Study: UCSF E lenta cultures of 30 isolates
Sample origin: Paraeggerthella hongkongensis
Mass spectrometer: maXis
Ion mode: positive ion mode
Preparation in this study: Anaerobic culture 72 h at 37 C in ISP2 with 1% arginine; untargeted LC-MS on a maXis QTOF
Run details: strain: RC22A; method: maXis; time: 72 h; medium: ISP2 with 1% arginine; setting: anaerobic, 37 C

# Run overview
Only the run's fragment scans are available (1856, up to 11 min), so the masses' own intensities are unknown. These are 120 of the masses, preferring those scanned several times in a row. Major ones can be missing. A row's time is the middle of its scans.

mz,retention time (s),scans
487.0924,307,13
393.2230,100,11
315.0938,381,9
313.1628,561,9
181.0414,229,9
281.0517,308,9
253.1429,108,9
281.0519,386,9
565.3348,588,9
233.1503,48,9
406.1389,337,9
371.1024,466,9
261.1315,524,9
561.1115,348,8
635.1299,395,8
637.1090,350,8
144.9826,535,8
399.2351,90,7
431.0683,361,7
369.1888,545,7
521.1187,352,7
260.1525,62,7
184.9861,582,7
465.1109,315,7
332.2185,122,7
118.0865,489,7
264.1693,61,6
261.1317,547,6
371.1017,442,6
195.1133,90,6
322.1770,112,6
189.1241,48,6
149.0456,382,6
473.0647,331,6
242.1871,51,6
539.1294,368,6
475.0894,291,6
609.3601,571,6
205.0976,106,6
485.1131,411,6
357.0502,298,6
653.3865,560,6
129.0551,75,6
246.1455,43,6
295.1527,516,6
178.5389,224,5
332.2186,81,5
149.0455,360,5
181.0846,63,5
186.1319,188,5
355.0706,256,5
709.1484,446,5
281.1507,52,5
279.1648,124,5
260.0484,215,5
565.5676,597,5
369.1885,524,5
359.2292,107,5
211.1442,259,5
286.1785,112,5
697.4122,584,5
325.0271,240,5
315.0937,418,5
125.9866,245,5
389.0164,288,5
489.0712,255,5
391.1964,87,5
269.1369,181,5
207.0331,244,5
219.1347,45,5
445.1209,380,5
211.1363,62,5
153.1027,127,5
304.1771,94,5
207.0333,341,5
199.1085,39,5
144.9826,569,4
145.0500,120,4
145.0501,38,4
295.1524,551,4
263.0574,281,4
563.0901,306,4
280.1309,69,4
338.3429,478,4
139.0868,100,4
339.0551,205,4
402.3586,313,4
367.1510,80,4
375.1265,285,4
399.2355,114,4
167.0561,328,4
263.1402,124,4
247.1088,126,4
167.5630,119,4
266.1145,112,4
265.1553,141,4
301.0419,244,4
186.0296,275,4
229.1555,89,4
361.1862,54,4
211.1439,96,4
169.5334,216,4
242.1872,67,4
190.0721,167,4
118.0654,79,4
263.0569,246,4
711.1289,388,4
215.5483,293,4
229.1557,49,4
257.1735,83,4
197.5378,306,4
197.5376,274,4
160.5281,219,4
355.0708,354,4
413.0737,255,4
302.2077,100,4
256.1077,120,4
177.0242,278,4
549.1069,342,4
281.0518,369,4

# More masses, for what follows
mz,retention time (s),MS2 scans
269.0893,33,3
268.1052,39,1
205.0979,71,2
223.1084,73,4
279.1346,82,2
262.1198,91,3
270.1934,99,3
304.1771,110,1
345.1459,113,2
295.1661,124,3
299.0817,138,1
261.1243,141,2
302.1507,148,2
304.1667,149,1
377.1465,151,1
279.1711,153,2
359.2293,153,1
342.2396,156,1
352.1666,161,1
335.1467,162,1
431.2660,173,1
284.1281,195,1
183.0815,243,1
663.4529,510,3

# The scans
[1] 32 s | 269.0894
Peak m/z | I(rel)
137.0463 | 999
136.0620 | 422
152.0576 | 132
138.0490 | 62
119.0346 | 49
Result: [M+H]+ of C10H12N4O5, probably Inosine, O=c1nc[nH]c2c1ncn2C1OC(CO)C(O)C1O. Likely class: Purine nucleosides.
Peak assignments: 119.0346 C4H7O4+ | 137.0463 C5H5N4O+ (piece *n1cnc2c(=O)nc[nH]c21) | 152.0576 C7H8N2O2+•
Structure candidates for C10H12N4O5 [M+H]+, most likely first: Inosine, O=c1nc[nH]c2c1ncn2C1OC(CO)C(O)C1O, p=90% | none of these, p=10%

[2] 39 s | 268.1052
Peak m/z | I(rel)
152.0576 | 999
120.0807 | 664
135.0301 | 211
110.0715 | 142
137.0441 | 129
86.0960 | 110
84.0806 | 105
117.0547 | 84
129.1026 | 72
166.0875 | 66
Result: Tentatively 2'-Deoxyguanosine, N=c1nc(O)c2ncn(C3CC(O)C(CO)O3)c2[nH]1 (C10H13N5O4, [M+H]+). Likely class: Purine nucleosides.
Peak assignments: 84.0806 C5H10N+ | 110.0715 C5H8N3+ | 117.0547 C5H9O3+ | 120.0807 C8H10N+ | 135.0301 C5H3N4O+ | 152.0576 C5H6N5O+
Structure candidates for C10H13N5O4 [M+H]+, most likely first: 2'-Deoxyguanosine, N=c1nc(O)c2ncn(C3CC(O)C(CO)O3)c2[nH]1, p=54% | Nc1nc(=O)c2ncn(C3OC(CO)CC3O)c2[nH]1, p=4% | none of these, p=42%

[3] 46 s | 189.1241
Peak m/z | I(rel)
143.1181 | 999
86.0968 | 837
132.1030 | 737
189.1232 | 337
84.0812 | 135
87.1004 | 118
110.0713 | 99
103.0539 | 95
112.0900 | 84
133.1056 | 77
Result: [M+H]+ of C8H16N2O3. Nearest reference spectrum Gly-Leu, CC(C)CC(NC(=O)CN)C(=O)O; the fit is partial, so an isomer is as likely. (Carboxylic acids and derivatives).
Peak assignments: 86.0968 C5H12N+ | 132.1030 C6H14NO2+ | 143.1181 C7H15N2O+ | 189.1232 C8H17N2O3+ precursor

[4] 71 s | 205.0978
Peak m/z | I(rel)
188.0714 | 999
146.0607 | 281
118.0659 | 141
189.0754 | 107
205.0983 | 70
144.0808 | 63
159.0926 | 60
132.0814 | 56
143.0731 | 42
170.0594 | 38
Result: [M+H]+, C11H12N2O2, C(c1c[nH]c2ccccc12)C(N)C(=O)O, Tryptophan [level 2] Ambiguous: O=C(O)CNCc1c[nH]c2ccccc12 fits too. Compound class: Organoheterocyclic compounds / Indoles and derivatives.
Peak assignments: 118.0659 C8H8N+ | 132.0814 C9H10N+ | 144.0808 C10H10N+ | 146.0607 C9H8NO+ | 159.0926 C10H11N2+ | 188.0714 C11H10NO2+ | 205.0983 C11H13N2O2+ precursor

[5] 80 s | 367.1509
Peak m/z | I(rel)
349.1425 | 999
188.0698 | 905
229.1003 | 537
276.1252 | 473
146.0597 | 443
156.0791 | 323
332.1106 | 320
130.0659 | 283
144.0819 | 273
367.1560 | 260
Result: [M+H]+ of C17H22N2O7; probably 1-beta-D-Glucopyranosyl-L-tryptophan, NC(Cc1cn(C2OC(CO)C(O)C(O)C2O)c2ccccc12)C(=O)O or a near isomer.
Peak assignments: 130.0659 C9H8N+ | 144.0819 C10H10N+ | 146.0597 C9H8NO+ | 276.1252 C15H18NO4+ | 349.1425 C17H21N2O6+

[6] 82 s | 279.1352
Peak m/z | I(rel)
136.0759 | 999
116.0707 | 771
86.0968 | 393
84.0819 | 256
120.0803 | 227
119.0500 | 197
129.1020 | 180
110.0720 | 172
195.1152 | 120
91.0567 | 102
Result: [M+H]+ of C14H18N2O4; probably tyrosyl-proline, NC(Cc1ccc(O)cc1)C(=O)N1CCCC1C(=O)O or a near isomer. Likely class: Carboxylic acids and derivatives.
Peak assignments: 84.0819 C5H10N+ | 86.0968 C5H12N+ | 116.0707 C5H10NO2+ | 119.0500 C8H7O+ | 120.0803 C8H10N+ | 129.1020 C6H13N2O+ | 136.0759 C8H10NO+
Structure candidates for C14H18N2O4 [M+H]+, most likely first: tyrosyl-proline, NC(Cc1ccc(O)cc1)C(=O)N1CCCC1C(=O)O, p=21% | none of these, p=79%

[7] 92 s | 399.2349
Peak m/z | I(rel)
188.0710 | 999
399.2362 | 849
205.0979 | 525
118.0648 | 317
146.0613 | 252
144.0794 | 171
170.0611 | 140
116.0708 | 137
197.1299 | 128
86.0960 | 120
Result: Tentatively Pyroglutamylisoleucylarginine, CCC(C)C(NC(=O)C1CCC(=O)N1)C(=O)NC(CCCN=C(N)N)C(=O)O or a related isomer (C17H30N6O5, [M+H]+).
Peak assignments: 86.0960 C5H12N+ | 116.0708 C5H10NO2+ | 118.0648 C8H8N+ | 146.0613 C9H8NO+ | 170.0611 C11H8NO+ | 188.0710 C11H10NO2+ | 197.1299 C10H17N2O2+ | 205.0979 C11H13N2O2+ | 399.2362 C17H31N6O5+ precursor

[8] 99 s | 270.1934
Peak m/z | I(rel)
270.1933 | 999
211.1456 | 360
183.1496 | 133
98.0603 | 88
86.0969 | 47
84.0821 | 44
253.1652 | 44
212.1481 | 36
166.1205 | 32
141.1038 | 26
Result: Tentatively cyclo(L-Leu-Arg), CC(C)CC1NC(=O)C(CCCNC(=N)N)NC1=O or a related isomer (C12H23N5O2, [M+H]+). Likely class: Carboxylic acids and derivatives.
Peak assignments: 84.0821 C5H10N+ | 86.0969 C5H12N+ | 98.0603 C5H8NO+ | 141.1038 C7H13N2O+ | 183.1496 C10H19N2O+ | 211.1456 C11H19N2O2+ | 270.1933 C12H24N5O2+ precursor
Structure candidates for C12H23N5O2 [M+H]+, most likely first: cyclo(L-Leu-Arg), CC(C)CC1NC(=O)C(CCCNC(=N)N)NC1=O, p=44% | CCC(C)C1NC(=O)C(CCCNC(=N)N)NC1=O (in silico), p=7% | none of these, p=49%

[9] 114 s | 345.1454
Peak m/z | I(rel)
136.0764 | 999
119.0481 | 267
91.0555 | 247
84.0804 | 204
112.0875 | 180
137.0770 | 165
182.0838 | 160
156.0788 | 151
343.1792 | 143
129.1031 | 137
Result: [M+H]+ of C18H20N2O5; probably Tyr-Tyr, NC(Cc1ccc(O)cc1)C(=O)NC(Cc1ccc(O)cc1)C(=O)O or a near isomer. Likely class: Carboxylic acids and derivatives.
Peak assignments: 84.0804 C5H10N+ | 91.0555 C7H7+ | 129.1031 C6H13N2O+ | 136.0764 C8H10NO+ | 182.0838 C12H10N2+•
Structure candidates for C18H20N2O5 [M+H]+, most likely first: Tyr-Tyr, NC(Cc1ccc(O)cc1)C(=O)NC(Cc1ccc(O)cc1)C(=O)O, p=22% | none of these, p=78%

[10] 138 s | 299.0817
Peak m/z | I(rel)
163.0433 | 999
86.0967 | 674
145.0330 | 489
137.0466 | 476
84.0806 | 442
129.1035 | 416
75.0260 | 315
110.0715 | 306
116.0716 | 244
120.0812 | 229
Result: [M+H]+ of C11H14N4O4S, probably 5'-Methylthioinosine, CSCC1OC(n2cnc3c(=O)[nH]cnc32)C(O)C1O.
Peak assignments: 75.0260 C3H7S+ | 84.0806 C5H10N+ | 86.0967 C5H12N+ | 110.0715 C5H8N3+ | 116.0716 C5H10NO2+ | 120.0812 C8H10N+ | 137.0466 C5H5N4O+ (piece *n1cnc2c(=O)[nH]cnc21) | 145.0330 C6H9O2S+ | 163.0433 C6H11O3S+ (piece *C1OC(CSC)C(O)C1O)
Structure candidates for C11H14N4O4S [M+H]+, most likely first: 5'-Methylthioinosine, CSCC1OC(n2cnc3c(=O)[nH]cnc32)C(O)C1O, p=74% | none of these, p=26%

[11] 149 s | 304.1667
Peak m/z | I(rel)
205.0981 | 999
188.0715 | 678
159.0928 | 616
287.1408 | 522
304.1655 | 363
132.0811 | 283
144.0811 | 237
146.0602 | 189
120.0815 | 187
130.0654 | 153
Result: Tentatively tryptophylvaline, CC(C)C(NC(=O)C(N)Cc1c[nH]c2ccccc12)C(=O)O or a related isomer (C16H21N3O3, [M+H]+). Likely class: Carboxylic acids and derivatives.
Peak assignments: 120.0815 C8H10N+ | 130.0654 C9H8N+ | 132.0811 C9H10N+ | 144.0811 C10H10N+ | 146.0602 C9H8NO+ | 159.0928 C10H11N2+ | 188.0715 C11H10NO2+ | 205.0981 C11H13N2O2+ | 287.1408 C16H19N2O3+ | 304.1655 C16H22N3O3+ precursor

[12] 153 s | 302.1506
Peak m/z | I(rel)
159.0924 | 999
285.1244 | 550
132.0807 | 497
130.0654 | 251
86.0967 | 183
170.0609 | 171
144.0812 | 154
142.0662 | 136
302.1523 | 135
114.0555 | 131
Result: Level 3: C16H19N3O3 | [M+H]+ | trp-pro or isomer | NC(Cc1c[nH]c2ccccc12)C(=O)N1CCCC1C(=O)O. Class: Carboxylic acids and derivatives.
Peak assignments: 132.0807 C9H10N+ | 144.0812 C10H10N+ | 159.0924 C10H11N2+ | 170.0609 C11H8NO+ | 285.1244 C16H17N2O3+ | 302.1523 C16H20N3O3+ precursor

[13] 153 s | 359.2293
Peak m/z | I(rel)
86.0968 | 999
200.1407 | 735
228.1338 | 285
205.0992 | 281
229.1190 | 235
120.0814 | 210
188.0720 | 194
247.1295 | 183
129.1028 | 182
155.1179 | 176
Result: Tentatively Leu-Asn-Ile, CCC(C)C(NC(=O)C(CC(N)=O)NC(=O)C(N)CC(C)C)C(=O)O or a related isomer (C16H30N4O5, [M+H]+).
Peak assignments: 86.0968 C5H12N+ | 120.0814 C8H10N+ | 129.1028 C6H13N2O+ | 155.1179 C8H15N2O+ | 188.0720 C11H10NO2+ | 200.1407 C9H18N3O2+ | 228.1338 C10H18N3O3+ | 229.1190 C10H17N2O4+ | 247.1295 C10H19N2O5+

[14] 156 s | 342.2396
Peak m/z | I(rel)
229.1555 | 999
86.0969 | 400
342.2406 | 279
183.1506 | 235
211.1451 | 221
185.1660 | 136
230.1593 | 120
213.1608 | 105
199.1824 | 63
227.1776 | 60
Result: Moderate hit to diprotin A, CCC(C)C(N)C(=O)N1CCCC1C(=O)NC(C(=O)O)C(C)CC; C17H31N3O4 as [M+H]+. The formula is firmer than the structure. Belongs to Organic acids and derivatives > Carboxylic acids and derivatives.
Peak assignments: 86.0969 C5H12N+ | 183.1506 C10H19N2O+ | 211.1451 C11H19N2O2+ | 229.1555 C11H21N2O3+ | 342.2406 C17H32N3O4+ precursor

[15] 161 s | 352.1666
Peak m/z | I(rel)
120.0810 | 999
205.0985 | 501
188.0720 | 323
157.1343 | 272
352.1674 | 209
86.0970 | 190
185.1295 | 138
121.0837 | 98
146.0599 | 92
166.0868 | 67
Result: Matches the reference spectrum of H-phe-trp-oh. Formula C20H21N3O3, ion [M+H]+, structure C(=O)(NC(Cc1c[nH]c2ccccc12)C(=O)O)C(N)Cc1ccccc1. Class: Organic acids and derivatives > Carboxylic acids and derivatives.
Peak assignments: 86.0970 C5H12N+ | 120.0810 C8H10N+ phenylalanine immonium | 146.0599 C9H8NO+ | 166.0868 C9H12NO2+ | 188.0720 C11H10NO2+ (piece *C(Cc1c[nH]c2ccccc12)C(=O)O) | 205.0985 C11H13N2O2+ (piece *NC(Cc1c[nH]c2ccccc12)C(=O)O) | 352.1674 C20H22N3O3+ precursor

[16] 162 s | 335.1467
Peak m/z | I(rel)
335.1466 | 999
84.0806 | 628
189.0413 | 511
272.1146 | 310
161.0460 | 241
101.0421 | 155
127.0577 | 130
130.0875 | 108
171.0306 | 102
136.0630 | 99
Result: Tentatively Lipoyllysine, NC(CCCCNC(=O)CCCCC1CCSS1)C(=O)O (C14H26N2O3S2, [M+H]+). Likely class: Dithiolanes.
Peak assignments: 84.0806 C5H10N+ | 101.0421 C5H9S+ | 127.0577 C7H11S+ | 130.0875 C6H12NO2+ | 136.0630 C7H8N2O+• | 161.0460 C7H13S2+ | 171.0306 C8H11S2+ | 189.0413 C8H13OS2+ | 272.1146 C13H22NOS2+ | 335.1466 C14H27N2O3S2+ precursor
Structure candidates for C14H26N2O3S2 [M+H]+, most likely first: Lipoyllysine, NC(CCCCNC(=O)CCCCC1CCSS1)C(=O)O, p=57% | none of these, p=43%

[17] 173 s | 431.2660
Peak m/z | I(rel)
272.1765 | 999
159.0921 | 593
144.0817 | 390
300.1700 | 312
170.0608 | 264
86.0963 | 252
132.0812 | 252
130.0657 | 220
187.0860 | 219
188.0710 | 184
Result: Tentatively CCC(C)C(NC(=O)C(N)Cc1c[nH]c2ccccc12)C(=O)NC(CC(C)C)C(=O)O or a related isomer (C23H34N4O4, [M+H]+).
Peak assignments: 86.0963 C5H12N+ | 130.0657 C9H8N+ | 132.0812 C9H10N+ | 144.0817 C10H10N+ | 159.0921 C10H11N2+ | 170.0608 C11H8NO+ | 188.0710 C11H10NO2+ | 272.1765 C16H22N3O+ | 300.1700 C17H22N3O2+
Structure candidates for C23H34N4O4 [M+H]+, most likely first: CCC(C)C(NC(=O)C(N)Cc1c[nH]c2ccccc12)C(=O)NC(CC(C)C)C(=O)O, p=12% | CCC(C)C(NC(=O)C(CC(C)C)NC(=O)C(N)Cc1c[nH]c2ccccc12)C(=O)O, p=11% | CCC(C)C(NC(=O)C(NC(=O)C(N)Cc1c[nH]c2ccccc12)C(C)CC)C(=O)O, p=9% | CC(C)CC(NC(=O)C(CC(C)C)NC(=O)C(N)Cc1c[nH]c2ccccc12)C(=O)O, p=9% | none of these, p=59%

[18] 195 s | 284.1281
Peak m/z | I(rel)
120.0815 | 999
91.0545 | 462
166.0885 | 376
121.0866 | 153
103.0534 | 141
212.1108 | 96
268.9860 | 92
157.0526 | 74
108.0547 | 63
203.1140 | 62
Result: [M+H]+ of C17H17NO3, probably O=C(Cc1ccccc1)NC(Cc1ccccc1)C(=O)O. Likely class: Carboxylic acids and derivatives.
Peak assignments: 91.0545 C7H7+ benzyl/tropylium | 120.0815 C8H10N+ phenylalanine immonium
Structure candidates for C17H17NO3 [M+H]+, most likely first: O=C(Cc1ccccc1)NC(Cc1ccccc1)C(=O)O, p=79% | none of these, p=21%

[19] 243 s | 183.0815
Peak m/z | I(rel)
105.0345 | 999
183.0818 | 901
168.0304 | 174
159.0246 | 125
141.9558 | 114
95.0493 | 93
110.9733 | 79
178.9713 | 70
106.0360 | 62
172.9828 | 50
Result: Tentatively Benzophenone, O=C(c1ccccc1)c1ccccc1 (C13H10O, [M+H]+). Likely class: Benzene and substituted derivatives.
Peak assignments: 95.0493 C6H7O+ | 105.0345 C7H5O+ | 183.0818 C13H11O+ precursor
Structure candidates for C13H10O [M+H]+, most likely first: Benzophenone, O=C(c1ccccc1)c1ccccc1, p=58% | none of these, p=42%

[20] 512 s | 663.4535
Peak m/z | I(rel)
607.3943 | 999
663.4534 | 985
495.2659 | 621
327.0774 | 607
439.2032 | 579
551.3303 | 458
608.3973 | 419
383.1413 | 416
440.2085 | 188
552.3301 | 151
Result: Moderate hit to Tris(2,4-di-tert-butylphenyl)phosphate, CC(C)(C)c1ccc(OP(=O)(Oc2ccc(C(C)(C)C)cc2C(C)(C)C)Oc2ccc(C(C)(C)C)cc2C(C)(C)C)c(C(C)(C)C)c1; C42H63O4P as [M+H]+. The formula is firmer than the structure. Class: Organic acids and derivatives > Organic phosphoric acids and derivatives.
Peak assignments: 327.0774 C18H16O4P+ | 383.1413 C22H24O4P+ | 439.2032 C26H32O4P+ | 495.2659 C30H40O4P+ | 551.3303 C34H48O4P+ | 607.3943 C38H56O4P+ | 663.4534 C42H64O4P+ precursor

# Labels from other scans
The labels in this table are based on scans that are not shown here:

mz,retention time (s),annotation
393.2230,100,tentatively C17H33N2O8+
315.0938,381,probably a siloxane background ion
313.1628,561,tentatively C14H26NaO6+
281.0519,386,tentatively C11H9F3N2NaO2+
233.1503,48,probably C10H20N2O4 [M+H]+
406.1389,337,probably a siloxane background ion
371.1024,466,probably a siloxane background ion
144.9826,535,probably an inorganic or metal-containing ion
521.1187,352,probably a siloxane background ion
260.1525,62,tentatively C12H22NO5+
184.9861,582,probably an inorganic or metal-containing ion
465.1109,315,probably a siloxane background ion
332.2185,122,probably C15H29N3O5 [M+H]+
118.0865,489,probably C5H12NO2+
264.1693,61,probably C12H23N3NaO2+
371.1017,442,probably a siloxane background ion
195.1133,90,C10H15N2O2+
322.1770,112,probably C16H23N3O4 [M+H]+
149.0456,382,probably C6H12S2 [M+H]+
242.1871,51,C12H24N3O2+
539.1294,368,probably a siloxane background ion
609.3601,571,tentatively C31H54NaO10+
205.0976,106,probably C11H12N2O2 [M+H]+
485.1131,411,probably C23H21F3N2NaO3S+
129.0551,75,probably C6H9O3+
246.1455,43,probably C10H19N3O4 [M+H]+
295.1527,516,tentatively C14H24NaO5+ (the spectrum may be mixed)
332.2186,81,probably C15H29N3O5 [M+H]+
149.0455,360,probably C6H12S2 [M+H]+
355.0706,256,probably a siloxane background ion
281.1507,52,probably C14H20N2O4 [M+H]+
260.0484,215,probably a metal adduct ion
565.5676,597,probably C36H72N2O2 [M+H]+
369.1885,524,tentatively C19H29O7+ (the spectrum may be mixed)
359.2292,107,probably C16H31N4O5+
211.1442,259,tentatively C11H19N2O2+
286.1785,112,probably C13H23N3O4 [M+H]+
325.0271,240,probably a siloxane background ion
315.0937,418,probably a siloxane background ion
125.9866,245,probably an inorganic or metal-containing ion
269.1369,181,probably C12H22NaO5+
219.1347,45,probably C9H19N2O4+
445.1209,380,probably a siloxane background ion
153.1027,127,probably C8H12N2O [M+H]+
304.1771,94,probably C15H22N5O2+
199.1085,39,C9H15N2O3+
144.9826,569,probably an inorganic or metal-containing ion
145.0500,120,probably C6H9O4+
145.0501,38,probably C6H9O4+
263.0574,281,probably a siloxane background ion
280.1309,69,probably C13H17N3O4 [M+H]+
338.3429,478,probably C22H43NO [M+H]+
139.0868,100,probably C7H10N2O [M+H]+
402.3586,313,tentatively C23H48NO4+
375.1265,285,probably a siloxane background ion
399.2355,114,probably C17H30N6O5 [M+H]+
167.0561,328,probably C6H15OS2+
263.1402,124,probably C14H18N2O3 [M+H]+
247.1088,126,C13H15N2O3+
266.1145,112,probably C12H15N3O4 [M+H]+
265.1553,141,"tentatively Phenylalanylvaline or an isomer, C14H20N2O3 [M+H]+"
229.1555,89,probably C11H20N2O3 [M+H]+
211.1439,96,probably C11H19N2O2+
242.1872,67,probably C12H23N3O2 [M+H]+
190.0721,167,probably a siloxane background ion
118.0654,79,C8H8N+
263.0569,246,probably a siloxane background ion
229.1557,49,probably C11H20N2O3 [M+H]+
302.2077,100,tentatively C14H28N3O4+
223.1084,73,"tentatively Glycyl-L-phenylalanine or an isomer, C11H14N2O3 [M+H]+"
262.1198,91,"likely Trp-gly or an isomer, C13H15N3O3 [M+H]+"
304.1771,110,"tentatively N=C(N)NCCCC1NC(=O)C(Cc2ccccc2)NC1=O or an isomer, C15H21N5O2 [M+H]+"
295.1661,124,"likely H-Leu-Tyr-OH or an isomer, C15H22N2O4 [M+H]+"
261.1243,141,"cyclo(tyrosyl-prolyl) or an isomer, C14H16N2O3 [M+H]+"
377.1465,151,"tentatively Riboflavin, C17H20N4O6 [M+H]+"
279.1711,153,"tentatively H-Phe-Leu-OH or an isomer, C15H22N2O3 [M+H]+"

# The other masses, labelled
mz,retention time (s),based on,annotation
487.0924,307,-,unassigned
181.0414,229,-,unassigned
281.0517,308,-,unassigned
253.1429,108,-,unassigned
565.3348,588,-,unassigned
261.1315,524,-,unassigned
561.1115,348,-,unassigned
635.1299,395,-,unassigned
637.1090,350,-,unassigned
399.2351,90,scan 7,"tentatively Pyroglutamylisoleucylarginine or an isomer, C17H30N6O5 [M+H]+"
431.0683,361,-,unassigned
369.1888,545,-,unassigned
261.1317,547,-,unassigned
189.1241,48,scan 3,"tentatively Gly-Leu or an isomer, C8H16N2O3 [M+H]+"
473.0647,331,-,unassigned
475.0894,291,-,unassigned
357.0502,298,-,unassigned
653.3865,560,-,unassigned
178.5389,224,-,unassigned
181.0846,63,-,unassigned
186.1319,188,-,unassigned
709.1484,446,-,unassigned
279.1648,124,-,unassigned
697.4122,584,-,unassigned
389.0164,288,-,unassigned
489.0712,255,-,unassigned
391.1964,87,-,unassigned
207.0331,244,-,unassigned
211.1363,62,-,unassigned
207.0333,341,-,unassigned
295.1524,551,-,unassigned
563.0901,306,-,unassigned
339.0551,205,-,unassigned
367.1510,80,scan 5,"likely 1-beta-D-Glucopyranosyl-L-tryptophan or an isomer, C17H22N2O7 [M+H]+"
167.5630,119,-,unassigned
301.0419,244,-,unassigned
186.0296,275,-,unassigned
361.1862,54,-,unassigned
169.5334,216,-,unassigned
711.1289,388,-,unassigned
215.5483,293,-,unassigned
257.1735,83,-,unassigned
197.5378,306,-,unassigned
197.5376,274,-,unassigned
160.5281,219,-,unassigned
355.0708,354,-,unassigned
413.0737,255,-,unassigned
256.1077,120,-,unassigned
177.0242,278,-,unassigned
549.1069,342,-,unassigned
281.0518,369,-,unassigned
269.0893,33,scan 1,"likely Inosine, C10H12N4O5 [M+H]+"
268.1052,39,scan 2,"tentatively 2'-Deoxyguanosine, C10H13N5O4 [M+H]+"
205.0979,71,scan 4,"putatively Tryptophan or an isomer, C11H12N2O2 [M+H]+"
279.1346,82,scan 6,"likely tyrosyl-proline or an isomer, C14H18N2O4 [M+H]+"
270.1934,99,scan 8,"tentatively cyclo(L-Leu-Arg) or an isomer, C12H23N5O2 [M+H]+"
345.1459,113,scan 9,"likely Tyr-Tyr or an isomer, C18H20N2O5 [M+H]+"
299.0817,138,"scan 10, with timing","likely 5'-Methylthioinosine, C11H14N4O4S [M+H]+, though it may just be [M+K]+ of the molecule that gives 261.1243 (cyclo(tyrosyl-prolyl) or an isomer)"
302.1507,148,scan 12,"tentatively trp-pro or an isomer, C16H19N3O3 [M+H]+"
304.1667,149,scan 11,"tentatively tryptophylvaline or an isomer, C16H21N3O3 [M+H]+"
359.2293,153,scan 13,"tentatively Leu-Asn-Ile or an isomer, C16H30N4O5 [M+H]+"
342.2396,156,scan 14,"tentatively diprotin A or an isomer, C17H31N3O4 [M+H]+"
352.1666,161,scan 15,"putatively H-phe-trp-oh, C20H21N3O3 [M+H]+"
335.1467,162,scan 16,"tentatively Lipoyllysine, C14H26N2O3S2 [M+H]+"
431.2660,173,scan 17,"tentatively CCC(C)C(NC(=O)C(N)Cc1c[nH]c2ccccc12)C(=O)NC(CC(C)C)C(=O)O or an isomer, C23H34N4O4 [M+H]+"
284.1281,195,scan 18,"likely O=C(Cc1ccccc1)NC(Cc1ccccc1)C(=O)O, C17H17NO3 [M+H]+"
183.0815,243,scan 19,"tentatively Benzophenone, C13H10O [M+H]+, usually a lab contaminant"
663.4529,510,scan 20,"tentatively Tris(2,4-di-tert-butylphenyl)phosphate or an isomer, C42H63O4P [M+H]+, usually a lab contaminant"

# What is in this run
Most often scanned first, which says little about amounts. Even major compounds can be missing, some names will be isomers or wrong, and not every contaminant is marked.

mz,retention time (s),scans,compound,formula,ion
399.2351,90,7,tentatively Pyroglutamylisoleucylarginine or an isomer,C17H30N6O5,[M+H]+
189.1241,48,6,tentatively Gly-Leu or an isomer,C8H16N2O3,[M+H]+
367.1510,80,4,likely 1-beta-D-Glucopyranosyl-L-tryptophan or an isomer,C17H22N2O7,[M+H]+
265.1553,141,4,tentatively Phenylalanylvaline or an isomer,C14H20N2O3,[M+H]+
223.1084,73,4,tentatively Glycyl-L-phenylalanine or an isomer,C11H14N2O3,[M+H]+
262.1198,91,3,likely Trp-gly or an isomer,C13H15N3O3,[M+H]+
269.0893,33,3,likely Inosine,C10H12N4O5,[M+H]+
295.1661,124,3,likely H-Leu-Tyr-OH or an isomer,C15H22N2O4,[M+H]+
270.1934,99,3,tentatively cyclo(L-Leu-Arg) or an isomer,C12H23N5O2,[M+H]+
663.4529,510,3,"tentatively Tris(2,4-di-tert-butylphenyl)phosphate or an isomer, usually a lab contaminant",C42H63O4P,[M+H]+
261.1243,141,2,cyclo(tyrosyl-prolyl) or an isomer,C14H16N2O3,[M+H]+
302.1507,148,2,tentatively trp-pro or an isomer,C16H19N3O3,[M+H]+
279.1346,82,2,likely tyrosyl-proline or an isomer,C14H18N2O4,[M+H]+
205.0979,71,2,putatively Tryptophan or an isomer,C11H12N2O2,[M+H]+
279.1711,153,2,tentatively H-Phe-Leu-OH or an isomer,C15H22N2O3,[M+H]+
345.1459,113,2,likely Tyr-Tyr or an isomer,C18H20N2O5,[M+H]+
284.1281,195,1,likely O=C(Cc1ccccc1)NC(Cc1ccccc1)C(=O)O,C17H17NO3,[M+H]+
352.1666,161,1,putatively H-phe-trp-oh,C20H21N3O3,[M+H]+
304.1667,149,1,tentatively tryptophylvaline or an isomer,C16H21N3O3,[M+H]+
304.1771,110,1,tentatively N=C(N)NCCCC1NC(=O)C(Cc2ccccc2)NC1=O or an isomer,C15H21N5O2,[M+H]+
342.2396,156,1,tentatively diprotin A or an isomer,C17H31N3O4,[M+H]+
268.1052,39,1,tentatively 2'-Deoxyguanosine,C10H13N5O4,[M+H]+
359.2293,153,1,tentatively Leu-Asn-Ile or an isomer,C16H30N4O5,[M+H]+
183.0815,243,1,"tentatively Benzophenone, usually a lab contaminant",C13H10O,[M+H]+
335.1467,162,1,tentatively Lipoyllysine,C14H26N2O3S2,[M+H]+
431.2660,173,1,tentatively CCC(C)C(NC(=O)C(N)Cc1c[nH]c2ccccc12)C(=O)NC(CC(C)C)C(=O)O or an isomer,C23H34N4O4,[M+H]+
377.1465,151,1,tentatively Riboflavin,C17H20N4O6,[M+H]+